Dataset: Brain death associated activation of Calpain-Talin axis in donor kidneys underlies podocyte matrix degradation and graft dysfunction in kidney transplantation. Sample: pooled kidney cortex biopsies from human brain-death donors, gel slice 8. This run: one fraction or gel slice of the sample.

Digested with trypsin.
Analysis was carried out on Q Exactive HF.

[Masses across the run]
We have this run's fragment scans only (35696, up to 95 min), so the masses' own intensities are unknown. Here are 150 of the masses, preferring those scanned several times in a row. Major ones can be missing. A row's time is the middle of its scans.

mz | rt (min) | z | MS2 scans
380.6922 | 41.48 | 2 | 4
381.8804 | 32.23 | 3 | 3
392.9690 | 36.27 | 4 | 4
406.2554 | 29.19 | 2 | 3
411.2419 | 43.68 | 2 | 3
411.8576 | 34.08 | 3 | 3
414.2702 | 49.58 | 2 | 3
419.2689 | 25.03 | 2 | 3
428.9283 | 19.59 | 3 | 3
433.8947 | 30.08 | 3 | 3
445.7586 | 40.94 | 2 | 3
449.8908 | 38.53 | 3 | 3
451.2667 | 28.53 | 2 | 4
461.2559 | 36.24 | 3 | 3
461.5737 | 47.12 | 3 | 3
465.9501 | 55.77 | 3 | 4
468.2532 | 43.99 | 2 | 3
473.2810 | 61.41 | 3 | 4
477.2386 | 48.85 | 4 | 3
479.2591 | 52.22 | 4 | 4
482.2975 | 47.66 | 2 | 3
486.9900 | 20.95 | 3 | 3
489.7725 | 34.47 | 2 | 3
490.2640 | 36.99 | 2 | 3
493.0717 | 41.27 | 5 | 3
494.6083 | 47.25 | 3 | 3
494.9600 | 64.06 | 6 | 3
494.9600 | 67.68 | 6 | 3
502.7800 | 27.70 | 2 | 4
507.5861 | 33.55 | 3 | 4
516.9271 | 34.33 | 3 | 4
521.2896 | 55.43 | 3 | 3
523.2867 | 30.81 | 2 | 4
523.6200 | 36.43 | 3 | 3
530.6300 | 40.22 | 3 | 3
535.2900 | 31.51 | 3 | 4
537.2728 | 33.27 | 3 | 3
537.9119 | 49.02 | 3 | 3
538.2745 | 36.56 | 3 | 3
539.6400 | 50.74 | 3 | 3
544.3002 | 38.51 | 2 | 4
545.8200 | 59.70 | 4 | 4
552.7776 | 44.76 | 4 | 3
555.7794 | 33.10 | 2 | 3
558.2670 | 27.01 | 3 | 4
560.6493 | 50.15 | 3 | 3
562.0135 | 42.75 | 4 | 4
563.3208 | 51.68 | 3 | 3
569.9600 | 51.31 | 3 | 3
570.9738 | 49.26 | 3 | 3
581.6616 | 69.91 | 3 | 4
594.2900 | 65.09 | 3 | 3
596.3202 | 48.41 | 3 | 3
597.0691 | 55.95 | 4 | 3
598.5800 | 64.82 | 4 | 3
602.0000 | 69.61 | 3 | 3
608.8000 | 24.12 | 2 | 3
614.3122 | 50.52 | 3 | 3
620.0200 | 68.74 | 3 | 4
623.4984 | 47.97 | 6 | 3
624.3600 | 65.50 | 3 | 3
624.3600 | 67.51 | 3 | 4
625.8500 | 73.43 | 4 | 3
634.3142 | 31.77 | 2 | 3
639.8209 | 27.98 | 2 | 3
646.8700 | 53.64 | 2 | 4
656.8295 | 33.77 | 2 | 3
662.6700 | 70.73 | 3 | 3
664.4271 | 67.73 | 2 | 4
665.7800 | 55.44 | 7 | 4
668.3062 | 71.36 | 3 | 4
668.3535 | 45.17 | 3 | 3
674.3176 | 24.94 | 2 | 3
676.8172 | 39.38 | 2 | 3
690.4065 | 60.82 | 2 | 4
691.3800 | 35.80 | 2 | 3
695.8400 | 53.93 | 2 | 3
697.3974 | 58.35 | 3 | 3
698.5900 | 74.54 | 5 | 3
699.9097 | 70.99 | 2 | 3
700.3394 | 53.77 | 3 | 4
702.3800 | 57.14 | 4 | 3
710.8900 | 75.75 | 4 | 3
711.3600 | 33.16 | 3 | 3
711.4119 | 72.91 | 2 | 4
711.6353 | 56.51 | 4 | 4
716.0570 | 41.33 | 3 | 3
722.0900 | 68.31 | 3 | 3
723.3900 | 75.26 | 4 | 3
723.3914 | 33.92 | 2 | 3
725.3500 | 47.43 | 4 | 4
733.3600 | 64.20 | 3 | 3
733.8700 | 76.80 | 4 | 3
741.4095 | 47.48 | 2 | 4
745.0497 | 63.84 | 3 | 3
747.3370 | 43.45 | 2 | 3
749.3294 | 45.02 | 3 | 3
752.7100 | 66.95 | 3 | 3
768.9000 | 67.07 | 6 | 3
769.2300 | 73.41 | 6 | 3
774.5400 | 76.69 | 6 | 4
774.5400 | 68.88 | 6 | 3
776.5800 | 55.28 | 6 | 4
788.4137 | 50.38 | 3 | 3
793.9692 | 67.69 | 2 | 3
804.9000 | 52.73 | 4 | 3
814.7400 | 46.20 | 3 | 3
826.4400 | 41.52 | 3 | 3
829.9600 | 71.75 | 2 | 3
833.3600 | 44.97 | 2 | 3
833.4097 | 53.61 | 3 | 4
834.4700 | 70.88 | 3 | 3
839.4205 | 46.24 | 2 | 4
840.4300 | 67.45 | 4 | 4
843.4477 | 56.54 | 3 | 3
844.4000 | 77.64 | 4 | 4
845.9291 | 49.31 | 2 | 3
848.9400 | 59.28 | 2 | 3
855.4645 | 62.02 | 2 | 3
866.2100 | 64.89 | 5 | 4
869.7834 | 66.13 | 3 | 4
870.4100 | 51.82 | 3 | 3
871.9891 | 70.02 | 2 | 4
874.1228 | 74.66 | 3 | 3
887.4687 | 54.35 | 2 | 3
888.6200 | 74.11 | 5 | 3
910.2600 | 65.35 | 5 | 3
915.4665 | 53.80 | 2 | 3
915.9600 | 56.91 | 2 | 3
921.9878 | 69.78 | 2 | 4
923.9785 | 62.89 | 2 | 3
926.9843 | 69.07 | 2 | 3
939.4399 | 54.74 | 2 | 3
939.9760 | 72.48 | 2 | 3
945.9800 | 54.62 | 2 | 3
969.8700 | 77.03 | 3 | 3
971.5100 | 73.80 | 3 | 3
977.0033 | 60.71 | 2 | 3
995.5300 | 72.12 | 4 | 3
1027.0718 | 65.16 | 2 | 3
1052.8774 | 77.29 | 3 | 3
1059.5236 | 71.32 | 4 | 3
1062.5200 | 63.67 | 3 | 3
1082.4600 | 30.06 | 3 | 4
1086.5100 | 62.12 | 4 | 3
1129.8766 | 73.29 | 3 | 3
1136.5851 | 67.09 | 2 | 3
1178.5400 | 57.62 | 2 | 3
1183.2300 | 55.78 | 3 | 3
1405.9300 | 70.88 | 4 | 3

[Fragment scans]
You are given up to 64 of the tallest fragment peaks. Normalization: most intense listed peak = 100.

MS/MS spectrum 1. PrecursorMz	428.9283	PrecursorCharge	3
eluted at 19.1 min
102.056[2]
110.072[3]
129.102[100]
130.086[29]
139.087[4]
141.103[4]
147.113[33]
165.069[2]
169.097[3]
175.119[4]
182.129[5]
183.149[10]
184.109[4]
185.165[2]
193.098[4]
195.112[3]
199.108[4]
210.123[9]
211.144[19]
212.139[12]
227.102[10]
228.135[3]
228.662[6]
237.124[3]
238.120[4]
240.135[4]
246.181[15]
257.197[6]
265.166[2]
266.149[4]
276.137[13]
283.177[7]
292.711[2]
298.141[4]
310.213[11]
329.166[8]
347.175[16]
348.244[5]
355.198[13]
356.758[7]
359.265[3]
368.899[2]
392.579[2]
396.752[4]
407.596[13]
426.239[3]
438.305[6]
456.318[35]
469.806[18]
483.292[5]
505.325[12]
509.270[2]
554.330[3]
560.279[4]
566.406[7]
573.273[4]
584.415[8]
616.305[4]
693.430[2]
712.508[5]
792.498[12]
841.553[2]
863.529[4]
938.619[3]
Assigned peaks: 147.11 -> y1; 246.18 -> y2; 359.27 -> y3; 456.32 -> y4; 228.66 -> y4^2+; 584.42 -> y5; 292.71 -> y5^2+; 712.51 -> y6; 356.76 -> y6^2+; 841.55 -> y7; 469.81 -> y8^2+; 505.33 -> y9^2+; 276.14 -> b2; 347.18 -> b3; 573.27 -> b5; 129.10 -> y1-18; 130.09 -> y1-17; 438.31 -> y4-18; 348.24 -> y6-17^2+; 212.14 -> b2-64; 283.18 -> b3-64; 329.17 -> b3-18; 509.27 -> b5-64; 407.60 -> parent-64^3+; 141.10 -> internal-AP-28; 169.10 -> internal-AP; 183.15 -> internal-PL-28; 199.11 -> internal-PE-28; 211.14 -> internal-PL; 227.10 -> internal-PE; 257.20 -> internal-KK; 298.14 -> internal-APE; 310.21 -> internal-PLV; 355.20 -> internal-PEK; 483.29 -> internal-PEKK; 693.43 -> internal-PEKKPL; 102.06 -> E immonium
Peptide call: M(+15.99)KAPEKKPLVK, 0.99
Protein: Catenin alpha-1 (CTNNA1, P35221) (or a close relative)

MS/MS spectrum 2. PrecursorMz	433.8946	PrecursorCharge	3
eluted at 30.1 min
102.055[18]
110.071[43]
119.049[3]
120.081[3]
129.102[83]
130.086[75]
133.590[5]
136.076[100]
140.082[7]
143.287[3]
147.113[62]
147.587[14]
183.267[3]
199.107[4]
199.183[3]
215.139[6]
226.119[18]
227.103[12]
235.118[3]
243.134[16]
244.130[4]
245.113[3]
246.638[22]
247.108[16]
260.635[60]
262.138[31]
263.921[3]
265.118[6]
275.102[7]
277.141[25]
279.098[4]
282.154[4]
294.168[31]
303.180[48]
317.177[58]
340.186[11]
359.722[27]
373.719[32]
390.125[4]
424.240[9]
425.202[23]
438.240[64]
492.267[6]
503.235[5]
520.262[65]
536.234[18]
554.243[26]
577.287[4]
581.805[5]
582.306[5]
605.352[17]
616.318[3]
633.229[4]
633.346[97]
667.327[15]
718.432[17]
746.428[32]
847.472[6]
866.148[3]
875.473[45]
Assigned peaks: 147.11 -> y1; 262.14 -> y2; 425.20 -> y3; 554.24 -> y4; 667.33 -> y5; 581.81 -> y9^2+; 294.17 -> b2; 147.59 -> b2^2+; 520.26 -> b4; 260.64 -> b4^2+; 633.35 -> b5; 317.18 -> b5^2+; 746.43 -> b6; 373.72 -> b6^2+; 875.47 -> b7; 438.24 -> b7^2+; 577.29 -> b9^2+; 129.10 -> y1-18; 130.09 -> y1-17; 244.13 -> y2-18; 245.11 -> y2-17; 536.23 -> y4-18; 277.14 -> b2-17; 503.24 -> b4-17; 616.32 -> b5-17; 492.27 -> a4; 605.35 -> a5; 718.43 -> a6; 199.11 -> internal-PE-28; 215.14 -> internal-EL-28; 227.10 -> internal-PE; 243.13 -> internal-EL; 279.10 -> internal-YD; 340.19 -> internal-PEL; 102.06 -> E immonium; 110.07 -> H immonium; 136.08 -> Y immonium; 582.31 -> y9^2+ iso1
Peptide call: HRPELIEYDK, 0.99
Protein: Alpha-actinin-4 (ACTN4, O43707)

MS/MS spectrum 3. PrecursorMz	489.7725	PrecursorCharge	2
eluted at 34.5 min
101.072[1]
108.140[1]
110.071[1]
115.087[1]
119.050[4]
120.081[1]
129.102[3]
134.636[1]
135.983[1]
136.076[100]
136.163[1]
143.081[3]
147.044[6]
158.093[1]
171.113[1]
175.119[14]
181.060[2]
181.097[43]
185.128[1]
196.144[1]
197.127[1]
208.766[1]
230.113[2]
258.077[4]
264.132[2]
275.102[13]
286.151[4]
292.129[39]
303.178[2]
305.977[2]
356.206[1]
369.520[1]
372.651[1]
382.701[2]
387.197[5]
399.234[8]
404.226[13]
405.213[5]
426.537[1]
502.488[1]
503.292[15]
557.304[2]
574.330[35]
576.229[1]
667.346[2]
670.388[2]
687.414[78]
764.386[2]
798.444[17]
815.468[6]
Assigned peaks: 175.12 -> y1; 303.18 -> y2; 404.23 -> y3; 503.29 -> y4; 574.33 -> y5; 687.41 -> y6; 815.47 -> y7; 292.13 -> b2; 405.21 -> b3; 158.09 -> y1-17; 286.15 -> y2-17; 670.39 -> y6-17; 798.44 -> y7-17; 399.23 -> y7-18^2+; 275.10 -> b2-17; 387.20 -> b3-18; 557.30 -> b5-18; 264.13 -> a2; 171.11 -> internal-AV; 185.13 -> internal-LA; 230.11 -> internal-TQ; 101.07 -> Q immonium; 136.08 -> Y immonium
Peptide call: YQLAVTQR, 0.99
Protein: Amine oxidase [copper-containing] 3 (AOC3, Q16853)

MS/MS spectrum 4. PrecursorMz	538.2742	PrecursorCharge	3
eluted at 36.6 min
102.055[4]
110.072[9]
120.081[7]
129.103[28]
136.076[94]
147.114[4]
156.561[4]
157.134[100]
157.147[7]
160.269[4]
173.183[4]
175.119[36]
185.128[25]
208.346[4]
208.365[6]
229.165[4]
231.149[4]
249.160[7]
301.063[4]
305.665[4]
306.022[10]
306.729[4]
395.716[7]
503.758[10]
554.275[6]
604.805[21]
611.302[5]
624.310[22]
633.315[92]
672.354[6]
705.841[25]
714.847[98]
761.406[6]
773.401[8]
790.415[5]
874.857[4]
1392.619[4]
Assigned peaks: 175.12 -> y1; 395.72 -> y6^2+; 503.76 -> y8^2+; 554.28 -> y9^2+; 604.81 -> y10^2+; 633.32 -> y11^2+; 714.85 -> y12^2+; 185.13 -> b2; 672.35 -> y5-17; 773.40 -> y6-17; 624.31 -> y11-18^2+; 705.84 -> y12-18^2+; 157.13 -> a2; 102.06 -> E immonium; 136.08 -> Y immonium
Peptide call: ALYGTTSETATWRR, 0.99
Protein: Neprilysin (MME, P08473)

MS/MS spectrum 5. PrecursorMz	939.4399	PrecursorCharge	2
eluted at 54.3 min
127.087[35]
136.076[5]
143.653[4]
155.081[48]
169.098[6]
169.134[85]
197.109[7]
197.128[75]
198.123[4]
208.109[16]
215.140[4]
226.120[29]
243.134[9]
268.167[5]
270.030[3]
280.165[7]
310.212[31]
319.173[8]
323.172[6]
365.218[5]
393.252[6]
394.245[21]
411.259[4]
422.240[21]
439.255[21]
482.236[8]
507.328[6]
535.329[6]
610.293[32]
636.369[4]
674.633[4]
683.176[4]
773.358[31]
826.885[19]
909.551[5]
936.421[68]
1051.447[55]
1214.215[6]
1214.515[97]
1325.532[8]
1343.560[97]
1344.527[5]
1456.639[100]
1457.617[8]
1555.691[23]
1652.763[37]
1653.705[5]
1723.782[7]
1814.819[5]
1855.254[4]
Assigned peaks: 319.17 -> y3; 482.24 -> y4; 610.29 -> y6; 773.36 -> y7; 936.42 -> y8; 1051.45 -> y9; 1214.52 -> y10; 1343.56 -> y11; 1456.64 -> y12; 1555.69 -> y13; 1652.76 -> y14; 826.89 -> y14^2+; 1723.78 -> y15; 155.08 -> b2; 226.12 -> b3; 323.17 -> b4; 422.24 -> b5; 535.33 -> b6; 1325.53 -> y11-18; 208.11 -> b3-18; 127.09 -> a2; 198.12 -> a3; 394.25 -> a5; 507.33 -> a6; 169.10 -> internal-PA; 169.13 -> internal-PV-28; 197.13 -> internal-PV; 215.14 -> internal-LE-28; 243.13 -> internal-LE; 268.17 -> internal-APV; 310.21 -> internal-PVL; 365.22 -> internal-PAPV; 439.26 -> internal-PVLE; 136.08 -> Y immonium
Peptide call: GPAPVLEYDYYGAYGSR, 0.99
Protein: Sarcosine dehydrogenase, mitochondrial (SARDH, Q9UL12)

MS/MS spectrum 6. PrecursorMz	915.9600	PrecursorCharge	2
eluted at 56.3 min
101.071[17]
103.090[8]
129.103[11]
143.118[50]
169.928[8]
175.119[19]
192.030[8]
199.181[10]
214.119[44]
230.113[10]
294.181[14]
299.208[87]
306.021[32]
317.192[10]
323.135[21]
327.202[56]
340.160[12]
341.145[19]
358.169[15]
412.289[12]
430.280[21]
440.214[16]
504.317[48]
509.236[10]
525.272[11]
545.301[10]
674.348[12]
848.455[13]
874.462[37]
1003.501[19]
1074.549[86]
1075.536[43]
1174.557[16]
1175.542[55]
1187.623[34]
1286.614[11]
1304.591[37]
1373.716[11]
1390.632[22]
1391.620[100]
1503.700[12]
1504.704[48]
Assigned peaks: 175.12 -> y1; 317.19 -> y3; 430.28 -> y4; 545.30 -> y5; 674.35 -> y6; 874.46 -> y8; 1003.50 -> y9; 1175.54 -> y11; 1304.59 -> y12; 1391.62 -> y13; 1504.70 -> y14; 214.12 -> b3; 327.20 -> b4; 1286.61 -> b13; 129.10 -> a2; 299.21 -> a4
Peptide call: GVGIISEGN(+0.98)ETVEDIAAR, 0.95
Protein: Sodium/potassium-transporting ATPase subunit alpha-1 (ATP1A1, P05023) (or a close relative)

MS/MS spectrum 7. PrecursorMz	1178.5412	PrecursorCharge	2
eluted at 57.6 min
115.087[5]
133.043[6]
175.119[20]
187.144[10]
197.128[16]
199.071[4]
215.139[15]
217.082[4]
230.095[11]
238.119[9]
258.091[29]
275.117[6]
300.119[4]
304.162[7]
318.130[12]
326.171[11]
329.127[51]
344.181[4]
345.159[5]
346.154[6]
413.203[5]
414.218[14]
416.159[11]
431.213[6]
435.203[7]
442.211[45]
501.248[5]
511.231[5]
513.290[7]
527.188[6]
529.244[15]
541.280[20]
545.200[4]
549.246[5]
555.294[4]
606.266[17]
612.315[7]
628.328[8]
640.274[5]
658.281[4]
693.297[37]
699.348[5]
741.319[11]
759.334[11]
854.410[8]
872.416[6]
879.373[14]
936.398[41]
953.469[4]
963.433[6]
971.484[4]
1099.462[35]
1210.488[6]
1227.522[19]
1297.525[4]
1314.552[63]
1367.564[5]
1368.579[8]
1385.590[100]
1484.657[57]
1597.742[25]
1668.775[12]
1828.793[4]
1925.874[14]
Assigned peaks: 175.12 -> y1; 304.16 -> y2; 435.20 -> y3; 549.25 -> y4; 606.27 -> y5; 693.30 -> y6; 879.37 -> y7; 936.40 -> y8; 1099.46 -> y9; 1227.52 -> y10; 1314.55 -> y11; 1385.59 -> y12; 1484.66 -> y13; 1597.74 -> y14; 1668.78 -> y15; 1828.79 -> y16; 1925.87 -> y17; 963.43 -> y17^2+; 215.14 -> b2; 344.18 -> b3; 431.21 -> b4; 759.33 -> b7; 872.42 -> b8; 971.48 -> b9; 1210.49 -> y10-17; 1297.53 -> y11-17; 197.13 -> b2-18; 326.17 -> b3-18; 413.20 -> b4-18; 741.32 -> b7-18; 854.41 -> b8-18; 953.47 -> b9-18; 187.14 -> a2; 199.07 -> internal-ES-18; 217.08 -> internal-ES; 230.10 -> internal-PC(+57.02)-28; 258.09 -> internal-PC(+57.02); 300.12 -> internal-TES-18; 318.13 -> internal-TES; 329.13 -> internal-PC(+57.02)A; 345.16 -> internal-C(+57.02)AL; 416.16 -> internal-SPC(+57.02)A; 442.21 -> internal-PC(+57.02)AL; 541.28 -> internal-PC(+57.02)ALV; 612.32 -> internal-PC(+57.02)ALVA; 133.04 -> C(cam) immonium
Peptide call: LTESPC(+57.02)ALVASQYGWSGNMER, 0.99
Protein: Endoplasmin (HSP90B1, P14625)

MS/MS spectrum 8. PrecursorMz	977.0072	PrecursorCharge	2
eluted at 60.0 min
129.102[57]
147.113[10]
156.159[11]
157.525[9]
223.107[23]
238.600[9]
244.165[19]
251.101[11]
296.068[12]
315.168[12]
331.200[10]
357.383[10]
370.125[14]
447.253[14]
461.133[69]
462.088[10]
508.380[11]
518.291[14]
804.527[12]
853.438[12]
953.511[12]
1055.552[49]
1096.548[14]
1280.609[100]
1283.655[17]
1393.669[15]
Assigned peaks: 147.11 -> y1; 447.25 -> y5; 518.29 -> y6; 1055.55 -> y10; 1283.66 -> y12; 315.17 -> b3; 129.10 -> y1-18
Peptide call: AKDINQEVYNFLATAGAK, 0.90
Protein: Aconitate hydratase, mitochondrial (ACO2, Q99798)

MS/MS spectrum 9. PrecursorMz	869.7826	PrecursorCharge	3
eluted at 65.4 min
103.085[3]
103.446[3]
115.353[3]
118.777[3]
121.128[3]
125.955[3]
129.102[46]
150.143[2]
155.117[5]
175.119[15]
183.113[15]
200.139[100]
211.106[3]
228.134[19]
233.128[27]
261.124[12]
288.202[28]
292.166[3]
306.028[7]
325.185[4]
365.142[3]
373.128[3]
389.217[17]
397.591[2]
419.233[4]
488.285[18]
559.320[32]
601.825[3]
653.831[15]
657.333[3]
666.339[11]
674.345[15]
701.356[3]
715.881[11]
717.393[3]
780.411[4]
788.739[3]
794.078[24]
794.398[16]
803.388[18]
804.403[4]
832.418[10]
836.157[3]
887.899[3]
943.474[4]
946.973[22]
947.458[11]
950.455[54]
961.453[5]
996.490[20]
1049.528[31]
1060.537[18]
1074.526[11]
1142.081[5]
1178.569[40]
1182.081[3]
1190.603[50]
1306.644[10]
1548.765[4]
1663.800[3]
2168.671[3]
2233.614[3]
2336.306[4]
Assigned peaks: 175.12 -> y1; 288.20 -> y2; 488.29 -> y4; 559.32 -> y5; 674.35 -> y6; 803.39 -> y7; 950.46 -> y8; 1049.53 -> y9; 1178.57 -> y10; 1306.64 -> y11; 653.83 -> y11^2+; 1548.77 -> y13; 1663.80 -> y14; 832.42 -> y14^2+; 946.97 -> y16^2+; 996.49 -> y17^2+; 1142.08 -> y19^2+; 1190.60 -> y20^2+; 228.13 -> b2; 325.19 -> b3; 1060.54 -> b18^2+; 657.33 -> y6-17; 1182.08 -> y20-17^2+; 211.11 -> b2-17; 200.14 -> a2; 233.13 -> internal-PY-28; 261.12 -> internal-PY; 292.17 -> internal-YK; 389.22 -> internal-PYK; 717.39 -> internal-PYKVTQ
Peptide call: NLPYKVTQDELKEVFEDAAEIR, 0.99
Protein: Nucleolin (NCL, P19338)

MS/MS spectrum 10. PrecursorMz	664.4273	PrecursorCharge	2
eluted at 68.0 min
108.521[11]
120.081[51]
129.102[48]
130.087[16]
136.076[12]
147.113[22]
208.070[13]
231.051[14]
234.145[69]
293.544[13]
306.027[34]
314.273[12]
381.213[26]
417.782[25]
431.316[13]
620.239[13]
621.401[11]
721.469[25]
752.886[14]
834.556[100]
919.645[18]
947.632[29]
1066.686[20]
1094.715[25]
Assigned peaks: 147.11 -> y1; 234.15 -> y2; 381.21 -> y3; 721.47 -> b6; 834.56 -> b7; 417.78 -> b7^2+; 947.63 -> b8; 1094.72 -> b9; 129.10 -> y1-18; 130.09 -> y1-17; 919.65 -> a8; 120.08 -> F immonium
Peptide call: RPLILQLIFSK, 0.99
Protein: Dynamin-2 (DNM2, P50570)

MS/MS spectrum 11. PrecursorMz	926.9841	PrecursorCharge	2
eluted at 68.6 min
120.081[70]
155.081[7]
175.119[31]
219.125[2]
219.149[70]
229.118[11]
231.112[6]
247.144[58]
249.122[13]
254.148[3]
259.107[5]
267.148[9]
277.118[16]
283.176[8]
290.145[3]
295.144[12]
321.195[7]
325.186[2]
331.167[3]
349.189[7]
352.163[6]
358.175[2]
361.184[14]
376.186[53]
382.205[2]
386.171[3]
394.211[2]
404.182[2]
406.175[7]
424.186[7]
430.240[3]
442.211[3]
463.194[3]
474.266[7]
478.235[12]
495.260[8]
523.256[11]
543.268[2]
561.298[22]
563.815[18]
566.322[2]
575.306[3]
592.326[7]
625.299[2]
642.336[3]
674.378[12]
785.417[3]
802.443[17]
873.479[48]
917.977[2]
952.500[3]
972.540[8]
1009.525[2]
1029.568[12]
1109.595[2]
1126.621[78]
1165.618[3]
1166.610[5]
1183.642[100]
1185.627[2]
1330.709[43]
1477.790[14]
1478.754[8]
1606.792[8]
Assigned peaks: 175.12 -> y1; 290.15 -> y2; 361.18 -> y3; 474.27 -> y4; 561.30 -> y5; 674.38 -> y6; 802.44 -> y7; 873.48 -> y8; 972.54 -> y9; 1029.57 -> y10; 1126.62 -> y11; 563.82 -> y11^2+; 1183.64 -> y12; 592.33 -> y12^2+; 1330.71 -> y13; 1477.79 -> y14; 247.14 -> b2; 376.19 -> b3; 523.26 -> b4; 785.42 -> y7-17; 1109.60 -> y11-17; 1166.61 -> y12-17; 358.18 -> b3-18; 219.15 -> a2; 495.26 -> a4; 917.98 -> parent-18^2+; 155.08 -> internal-GP; 229.12 -> internal-VE; 249.12 -> internal-EF-28; 254.15 -> internal-PGV; 259.11 -> internal-EF-18; 267.15 -> internal-FF-28; 277.12 -> internal-EF; 295.14 -> internal-FF; 325.19 -> internal-PGVA; 352.16 -> internal-FFG; 406.18 -> internal-EFF-18; 424.19 -> internal-EFF; 120.08 -> F immonium
Peptide call: FVEFFGPGVAQLSIADR, 0.99
Protein: Cytoplasmic aconitate hydratase (ACO1, P21399)

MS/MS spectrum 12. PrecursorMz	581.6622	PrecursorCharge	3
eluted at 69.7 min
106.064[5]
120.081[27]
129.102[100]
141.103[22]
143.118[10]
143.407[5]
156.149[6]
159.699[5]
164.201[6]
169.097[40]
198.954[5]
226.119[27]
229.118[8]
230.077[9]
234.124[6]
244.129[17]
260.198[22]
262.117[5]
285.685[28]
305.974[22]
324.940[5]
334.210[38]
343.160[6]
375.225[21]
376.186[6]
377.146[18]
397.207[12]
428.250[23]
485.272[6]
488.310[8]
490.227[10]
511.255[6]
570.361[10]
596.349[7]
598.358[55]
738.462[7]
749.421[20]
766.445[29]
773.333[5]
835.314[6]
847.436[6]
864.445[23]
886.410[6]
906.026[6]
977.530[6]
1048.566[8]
Assigned peaks: 260.20 -> y2; 375.23 -> y3; 488.31 -> y4; 749.42 -> y6; 864.45 -> y7; 977.53 -> y8; 1048.57 -> y9; 428.25 -> b4; 485.27 -> b5; 598.36 -> b6; 766.45 -> b8; 141.10 -> b3-18^2+; 143.12 -> a2; 570.36 -> a6; 343.16 -> internal-LDN; 376.19 -> internal-FLD; 377.15 -> internal-DNF; 397.21 -> internal-EGIP; 490.23 -> internal-LDNF; 511.26 -> internal-PALDN; 120.08 -> F immonium
Peptide call: GLKEGIPALDNFLDKL, 0.99
Protein: Elongation factor 2 (EEF2, P13639)

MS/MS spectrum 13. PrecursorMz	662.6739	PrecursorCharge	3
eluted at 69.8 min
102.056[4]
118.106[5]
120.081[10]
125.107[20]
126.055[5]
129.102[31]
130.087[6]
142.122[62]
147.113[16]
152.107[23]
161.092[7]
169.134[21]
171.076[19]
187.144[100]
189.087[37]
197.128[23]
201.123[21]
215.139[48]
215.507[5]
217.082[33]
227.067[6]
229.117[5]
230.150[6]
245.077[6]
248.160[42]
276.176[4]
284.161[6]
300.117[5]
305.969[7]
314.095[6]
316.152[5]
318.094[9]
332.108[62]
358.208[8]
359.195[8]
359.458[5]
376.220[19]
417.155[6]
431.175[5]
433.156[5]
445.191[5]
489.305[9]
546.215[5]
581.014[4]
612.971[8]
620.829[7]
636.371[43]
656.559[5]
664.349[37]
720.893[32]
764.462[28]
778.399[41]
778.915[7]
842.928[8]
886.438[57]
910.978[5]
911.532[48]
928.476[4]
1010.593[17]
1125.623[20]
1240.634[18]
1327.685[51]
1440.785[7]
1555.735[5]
Assigned peaks: 147.11 -> y1; 248.16 -> y2; 376.22 -> y3; 489.31 -> y4; 636.37 -> y5; 764.46 -> y6; 911.53 -> y7; 1010.59 -> y8; 1125.62 -> y9; 1240.63 -> y10; 620.83 -> y10^2+; 1327.69 -> y11; 664.35 -> y11^2+; 1440.79 -> y12; 720.89 -> y12^2+; 778.40 -> y13^2+; 842.93 -> y14^2+; 886.44 -> y15^2+; 215.14 -> b2; 129.10 -> y1-18; 130.09 -> y1-17; 230.15 -> y2-18; 358.21 -> y3-18; 359.20 -> y3-17; 197.13 -> b2-18; 284.16 -> b3-18; 187.14 -> a2; 161.09 -> internal-TS-28; 171.08 -> internal-TS-18; 189.09 -> internal-TS; 201.12 -> internal-LS; 217.08 -> internal-SE; 227.07 -> internal-ED-18; 229.12 -> internal-DL; 245.08 -> internal-ED; 314.10 -> internal-SED-18; 316.15 -> internal-DLS; 318.09 -> internal-SDD; 332.11 -> internal-SED; 431.18 -> internal-DLSD; 433.16 -> internal-TSED; 445.19 -> internal-SEDL; 102.06 -> E immonium; 120.08 -> F immonium
Peptide call: LTSEDLSDDVFKFLQTK, 0.99
Protein: Dimethylglycine dehydrogenase, mitochondrial (DMGDH, Q9UI17)

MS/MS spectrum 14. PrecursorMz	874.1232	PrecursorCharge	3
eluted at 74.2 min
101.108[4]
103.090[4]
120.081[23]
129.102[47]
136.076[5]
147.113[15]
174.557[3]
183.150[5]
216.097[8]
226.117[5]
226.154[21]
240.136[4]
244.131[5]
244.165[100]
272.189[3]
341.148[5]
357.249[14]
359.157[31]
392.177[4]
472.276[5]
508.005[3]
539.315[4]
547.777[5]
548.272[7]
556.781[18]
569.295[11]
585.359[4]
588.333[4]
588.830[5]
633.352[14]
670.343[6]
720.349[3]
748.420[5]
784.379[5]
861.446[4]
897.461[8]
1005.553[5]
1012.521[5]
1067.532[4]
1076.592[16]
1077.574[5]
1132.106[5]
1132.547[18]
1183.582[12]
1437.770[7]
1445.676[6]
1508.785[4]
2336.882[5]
Assigned peaks: 147.11 -> y1; 244.17 -> y2; 357.25 -> y3; 472.28 -> y4; 585.36 -> y5; 748.42 -> y6; 1005.55 -> y8; 1076.59 -> y9; 588.33 -> y10^2+; 1437.77 -> y12; 1508.79 -> y13; 244.13 -> b2; 359.16 -> b3; 569.30 -> b5; 670.34 -> b6; 784.38 -> b7; 897.46 -> b8; 556.78 -> b10^2+; 1183.58 -> b11; 1445.68 -> b13; 1132.55 -> b20^2+; 129.10 -> y1-18; 226.15 -> y2-18; 226.12 -> b2-18; 341.15 -> b3-18; 547.78 -> b10-18^2+; 548.27 -> b10-17^2+; 101.11 -> a1; 216.10 -> internal-TN; 392.18 -> internal-YLD; 539.32 -> internal-PLTNL; 120.08 -> F immonium; 136.08 -> Y immonium; 588.83 -> y10^2+ iso1
Peptide call: KDDPLTNLNTAFDVAEKYLDIPK, 0.99
Protein: Alpha-actinin-1 (ACTN1, P12814)

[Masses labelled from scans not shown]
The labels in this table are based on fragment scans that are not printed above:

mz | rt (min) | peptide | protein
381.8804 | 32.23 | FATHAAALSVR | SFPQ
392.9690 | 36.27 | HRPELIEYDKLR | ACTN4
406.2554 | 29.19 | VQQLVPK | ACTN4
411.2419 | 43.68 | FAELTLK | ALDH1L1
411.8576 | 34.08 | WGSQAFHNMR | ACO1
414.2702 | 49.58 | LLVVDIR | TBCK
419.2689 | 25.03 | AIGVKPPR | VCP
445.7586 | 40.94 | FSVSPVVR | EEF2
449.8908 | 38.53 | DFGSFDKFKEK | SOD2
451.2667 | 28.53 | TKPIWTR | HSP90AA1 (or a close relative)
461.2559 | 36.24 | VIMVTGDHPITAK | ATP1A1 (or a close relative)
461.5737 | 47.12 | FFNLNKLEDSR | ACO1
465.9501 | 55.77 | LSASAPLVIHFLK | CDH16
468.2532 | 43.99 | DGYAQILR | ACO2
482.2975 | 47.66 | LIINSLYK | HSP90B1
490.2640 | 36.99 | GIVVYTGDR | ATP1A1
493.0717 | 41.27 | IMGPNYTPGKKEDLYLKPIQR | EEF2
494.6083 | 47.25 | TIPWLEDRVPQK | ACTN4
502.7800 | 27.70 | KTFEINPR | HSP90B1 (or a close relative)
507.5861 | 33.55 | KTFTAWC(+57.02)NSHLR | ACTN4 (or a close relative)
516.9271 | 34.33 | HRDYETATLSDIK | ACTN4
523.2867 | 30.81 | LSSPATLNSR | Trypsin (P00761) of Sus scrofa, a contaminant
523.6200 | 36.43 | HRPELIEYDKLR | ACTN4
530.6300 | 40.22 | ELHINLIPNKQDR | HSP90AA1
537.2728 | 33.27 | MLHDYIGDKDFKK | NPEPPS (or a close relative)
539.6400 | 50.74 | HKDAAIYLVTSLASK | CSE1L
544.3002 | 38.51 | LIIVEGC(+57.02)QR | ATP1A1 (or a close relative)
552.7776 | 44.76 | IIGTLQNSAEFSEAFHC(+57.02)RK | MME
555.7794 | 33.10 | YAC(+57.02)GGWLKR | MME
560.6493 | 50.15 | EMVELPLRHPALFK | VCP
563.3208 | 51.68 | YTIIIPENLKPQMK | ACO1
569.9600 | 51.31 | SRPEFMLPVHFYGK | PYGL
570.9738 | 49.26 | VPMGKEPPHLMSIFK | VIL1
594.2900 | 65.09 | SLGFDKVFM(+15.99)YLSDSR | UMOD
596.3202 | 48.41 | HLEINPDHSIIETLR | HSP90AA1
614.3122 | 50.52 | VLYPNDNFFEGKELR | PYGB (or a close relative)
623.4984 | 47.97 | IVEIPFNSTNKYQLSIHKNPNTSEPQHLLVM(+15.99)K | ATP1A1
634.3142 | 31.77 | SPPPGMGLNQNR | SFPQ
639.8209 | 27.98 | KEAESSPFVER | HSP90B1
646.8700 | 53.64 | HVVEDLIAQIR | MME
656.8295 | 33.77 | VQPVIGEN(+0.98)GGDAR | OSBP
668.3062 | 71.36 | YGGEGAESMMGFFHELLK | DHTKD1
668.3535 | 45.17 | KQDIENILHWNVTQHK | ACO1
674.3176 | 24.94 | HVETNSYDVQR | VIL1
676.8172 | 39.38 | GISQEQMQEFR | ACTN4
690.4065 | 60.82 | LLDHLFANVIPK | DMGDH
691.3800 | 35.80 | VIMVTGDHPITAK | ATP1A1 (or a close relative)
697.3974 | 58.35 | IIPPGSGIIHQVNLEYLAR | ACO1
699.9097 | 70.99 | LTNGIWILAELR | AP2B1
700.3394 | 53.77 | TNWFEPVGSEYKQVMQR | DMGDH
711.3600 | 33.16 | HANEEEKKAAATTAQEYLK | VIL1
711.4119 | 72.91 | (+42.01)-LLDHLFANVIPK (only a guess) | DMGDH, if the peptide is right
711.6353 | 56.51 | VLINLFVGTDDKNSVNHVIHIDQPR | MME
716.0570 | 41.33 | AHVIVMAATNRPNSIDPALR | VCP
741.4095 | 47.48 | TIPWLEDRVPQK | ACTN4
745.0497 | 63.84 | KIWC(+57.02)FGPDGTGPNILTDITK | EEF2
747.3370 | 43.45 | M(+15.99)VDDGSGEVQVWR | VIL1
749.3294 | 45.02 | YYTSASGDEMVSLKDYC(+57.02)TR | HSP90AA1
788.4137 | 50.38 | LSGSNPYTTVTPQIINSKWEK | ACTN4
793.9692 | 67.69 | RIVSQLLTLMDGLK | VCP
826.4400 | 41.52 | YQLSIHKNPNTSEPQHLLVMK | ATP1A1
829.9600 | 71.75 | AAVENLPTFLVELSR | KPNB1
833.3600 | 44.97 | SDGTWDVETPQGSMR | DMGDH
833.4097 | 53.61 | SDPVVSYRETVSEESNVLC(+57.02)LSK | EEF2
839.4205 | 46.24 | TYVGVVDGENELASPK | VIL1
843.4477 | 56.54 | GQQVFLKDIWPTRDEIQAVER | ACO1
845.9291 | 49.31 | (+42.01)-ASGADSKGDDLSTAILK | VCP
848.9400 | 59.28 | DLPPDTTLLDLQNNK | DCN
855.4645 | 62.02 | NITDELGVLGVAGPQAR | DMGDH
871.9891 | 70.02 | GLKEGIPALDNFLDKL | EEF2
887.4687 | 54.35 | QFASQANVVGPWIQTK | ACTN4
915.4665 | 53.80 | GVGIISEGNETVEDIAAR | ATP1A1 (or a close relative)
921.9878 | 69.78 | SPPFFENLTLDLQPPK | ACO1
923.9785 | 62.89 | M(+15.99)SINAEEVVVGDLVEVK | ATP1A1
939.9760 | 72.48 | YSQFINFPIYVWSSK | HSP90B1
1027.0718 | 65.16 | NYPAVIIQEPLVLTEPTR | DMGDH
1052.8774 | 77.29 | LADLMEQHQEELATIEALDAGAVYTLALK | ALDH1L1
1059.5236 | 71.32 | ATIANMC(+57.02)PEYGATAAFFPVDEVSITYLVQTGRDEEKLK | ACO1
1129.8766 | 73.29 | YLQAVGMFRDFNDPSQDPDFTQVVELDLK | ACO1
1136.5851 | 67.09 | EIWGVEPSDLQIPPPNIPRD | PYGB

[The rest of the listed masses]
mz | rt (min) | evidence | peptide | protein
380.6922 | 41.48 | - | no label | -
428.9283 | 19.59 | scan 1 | M(+15.99)KAPEKKPLVK | CTNNA1 (or a close relative)
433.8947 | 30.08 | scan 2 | HRPELIEYDK | ACTN4
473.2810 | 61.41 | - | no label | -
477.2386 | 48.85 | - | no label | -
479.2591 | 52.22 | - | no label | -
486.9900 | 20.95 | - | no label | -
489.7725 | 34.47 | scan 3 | YQLAVTQR | AOC3
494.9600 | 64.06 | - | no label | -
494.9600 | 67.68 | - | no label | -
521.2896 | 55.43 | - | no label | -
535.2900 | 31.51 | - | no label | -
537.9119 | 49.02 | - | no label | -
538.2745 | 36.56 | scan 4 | ALYGTTSETATWRR | MME
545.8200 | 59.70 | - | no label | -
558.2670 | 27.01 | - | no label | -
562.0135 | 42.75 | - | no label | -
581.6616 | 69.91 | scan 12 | GLKEGIPALDNFLDKL | EEF2
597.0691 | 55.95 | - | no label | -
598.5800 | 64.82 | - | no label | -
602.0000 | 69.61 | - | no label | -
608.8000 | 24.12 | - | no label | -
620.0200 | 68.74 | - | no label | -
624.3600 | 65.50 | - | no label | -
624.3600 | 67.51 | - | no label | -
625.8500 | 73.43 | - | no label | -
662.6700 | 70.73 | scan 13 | LTSEDLSDDVFKFLQTK | DMGDH
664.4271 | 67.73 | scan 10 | RPLILQLIFSK | DNM2
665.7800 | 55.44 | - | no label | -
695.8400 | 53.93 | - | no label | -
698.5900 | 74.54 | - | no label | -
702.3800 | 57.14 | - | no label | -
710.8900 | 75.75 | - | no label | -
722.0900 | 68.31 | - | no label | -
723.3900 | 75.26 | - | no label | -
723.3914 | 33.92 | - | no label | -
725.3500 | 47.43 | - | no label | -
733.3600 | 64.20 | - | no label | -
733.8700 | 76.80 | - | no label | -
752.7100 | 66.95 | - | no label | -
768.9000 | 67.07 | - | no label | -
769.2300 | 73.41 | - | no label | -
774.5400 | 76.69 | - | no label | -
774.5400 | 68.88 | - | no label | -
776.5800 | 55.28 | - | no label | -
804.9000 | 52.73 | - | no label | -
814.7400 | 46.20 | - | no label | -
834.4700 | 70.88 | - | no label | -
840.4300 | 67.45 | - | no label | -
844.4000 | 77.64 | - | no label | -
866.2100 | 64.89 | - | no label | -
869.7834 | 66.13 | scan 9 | NLPYKVTQDELKEVFEDAAEIR | NCL
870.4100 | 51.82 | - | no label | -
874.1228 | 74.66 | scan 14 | KDDPLTNLNTAFDVAEKYLDIPK | ACTN1
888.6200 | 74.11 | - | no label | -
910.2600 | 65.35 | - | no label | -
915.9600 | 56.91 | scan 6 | GVGIISEGN(+0.98)ETVEDIAAR | ATP1A1 (or a close relative)
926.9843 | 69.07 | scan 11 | FVEFFGPGVAQLSIADR | ACO1
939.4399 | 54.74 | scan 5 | GPAPVLEYDYYGAYGSR | SARDH
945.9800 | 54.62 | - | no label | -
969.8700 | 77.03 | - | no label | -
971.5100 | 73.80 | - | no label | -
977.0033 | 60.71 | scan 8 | AKDINQEVYNFLATAGAK | ACO2
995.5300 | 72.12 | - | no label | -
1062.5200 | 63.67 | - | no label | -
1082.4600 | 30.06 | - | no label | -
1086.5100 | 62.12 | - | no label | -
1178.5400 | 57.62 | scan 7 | LTESPC(+57.02)ALVASQYGWSGNMER | HSP90B1
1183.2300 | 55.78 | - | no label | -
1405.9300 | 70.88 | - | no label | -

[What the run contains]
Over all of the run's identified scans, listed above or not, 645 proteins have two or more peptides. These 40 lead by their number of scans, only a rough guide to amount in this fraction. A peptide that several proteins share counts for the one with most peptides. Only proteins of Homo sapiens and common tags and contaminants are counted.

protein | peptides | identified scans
Alpha-actinin-4 (ACTN4, O43707) | 106 | 328
Sodium/potassium-transporting ATPase subunit alpha-1 (ATP1A1, P05023) | 85 | 287
Endoplasmin (HSP90B1, P14625) | 70 | 195
Cytoplasmic aconitate hydratase (ACO1, P21399) | 71 | 185
Elongation factor 2 (EEF2, P13639) | 67 | 184
Dimethylglycine dehydrogenase, mitochondrial (DMGDH, Q9UI17) | 69 | 161
Heat shock protein HSP 90-alpha (HSP90AA1, P07900) | 63 | 157
Cytosolic 10-formyltetrahydrofolate dehydrogenase (ALDH1L1, O75891) | 76 | 149
Neprilysin (MME, P08473) | 55 | 136
Transitional endoplasmic reticulum ATPase (VCP, P55072) | 76 | 131
Villin-1 (VIL1, P09327) | 57 | 112
Catenin alpha-1 (CTNNA1, P35221) | 69 | 110
Splicing factor, proline- and glutamine-rich (SFPQ, P23246) | 44 | 89
MICOS complex subunit MIC60 (IMMT, Q16891) | 56 | 84
Glycogen phosphorylase, brain form (PYGB, P11216) | 57 | 80
AP-2 complex subunit alpha-2 (AP2A2, O94973) | 50 | 79
Alpha-actinin-1 (ACTN1, P12814) | 40 | 76
Programmed cell death 6-interacting protein (PDCD6IP, Q8WUM4) | 55 | 75
Sarcosine dehydrogenase, mitochondrial (SARDH, Q9UL12) | 46 | 71
Coatomer subunit gamma-1 (COPG1, Q9Y678) | 49 | 69
Catenin delta-1 (CTNND1, O60716) | 45 | 69
Hexokinase-1 (HK1, P19367) | 54 | 68
Coatomer subunit beta (COPB1, P53618) | 46 | 66
Leucine-rich PPR motif-containing protein, mitochondrial (LRPPRC, P42704) | 55 | 63
AP-2 complex subunit beta (AP2B1, P63010) | 47 | 63
Puromycin-sensitive aminopeptidase (NPEPPS, P55786) | 45 | 63
Neutral alpha-glucosidase AB (GANAB, Q14697) | 38 | 60
Dynamin-2 (DNM2, P50570) | 43 | 58
Nucleolin (NCL, P19338) | 40 | 57
Band 4.1-like protein 3 (EPB41L3, Q9Y2J2) | 42 | 55
Albumin (ALB, P02768) | 40 | 54
Alpha-aminoadipic semialdehyde synthase, mitochondrial (AASS, Q9UDR5) | 41 | 53
26S proteasome non-ATPase regulatory subunit 2 (PSMD2, Q13200) | 36 | 52
Clathrin heavy chain 1 (CLTC, Q00610) | 36 | 48
Exportin-2 (CSE1L, P55060) | 36 | 47
2-oxoadipate dehydrogenase complex component E1 (DHTKD1, Q96HY7) | 32 | 47
AP-1 complex subunit gamma-1 (AP1G1, O43747) | 36 | 46
Catenin beta-1 (CTNNB1, P35222) | 31 | 46
Importin subunit beta-1 (KPNB1, Q14974) | 29 | 45
Dynamin-like GTPase OPA1, mitochondrial (OPA1, O60313) | 38 | 42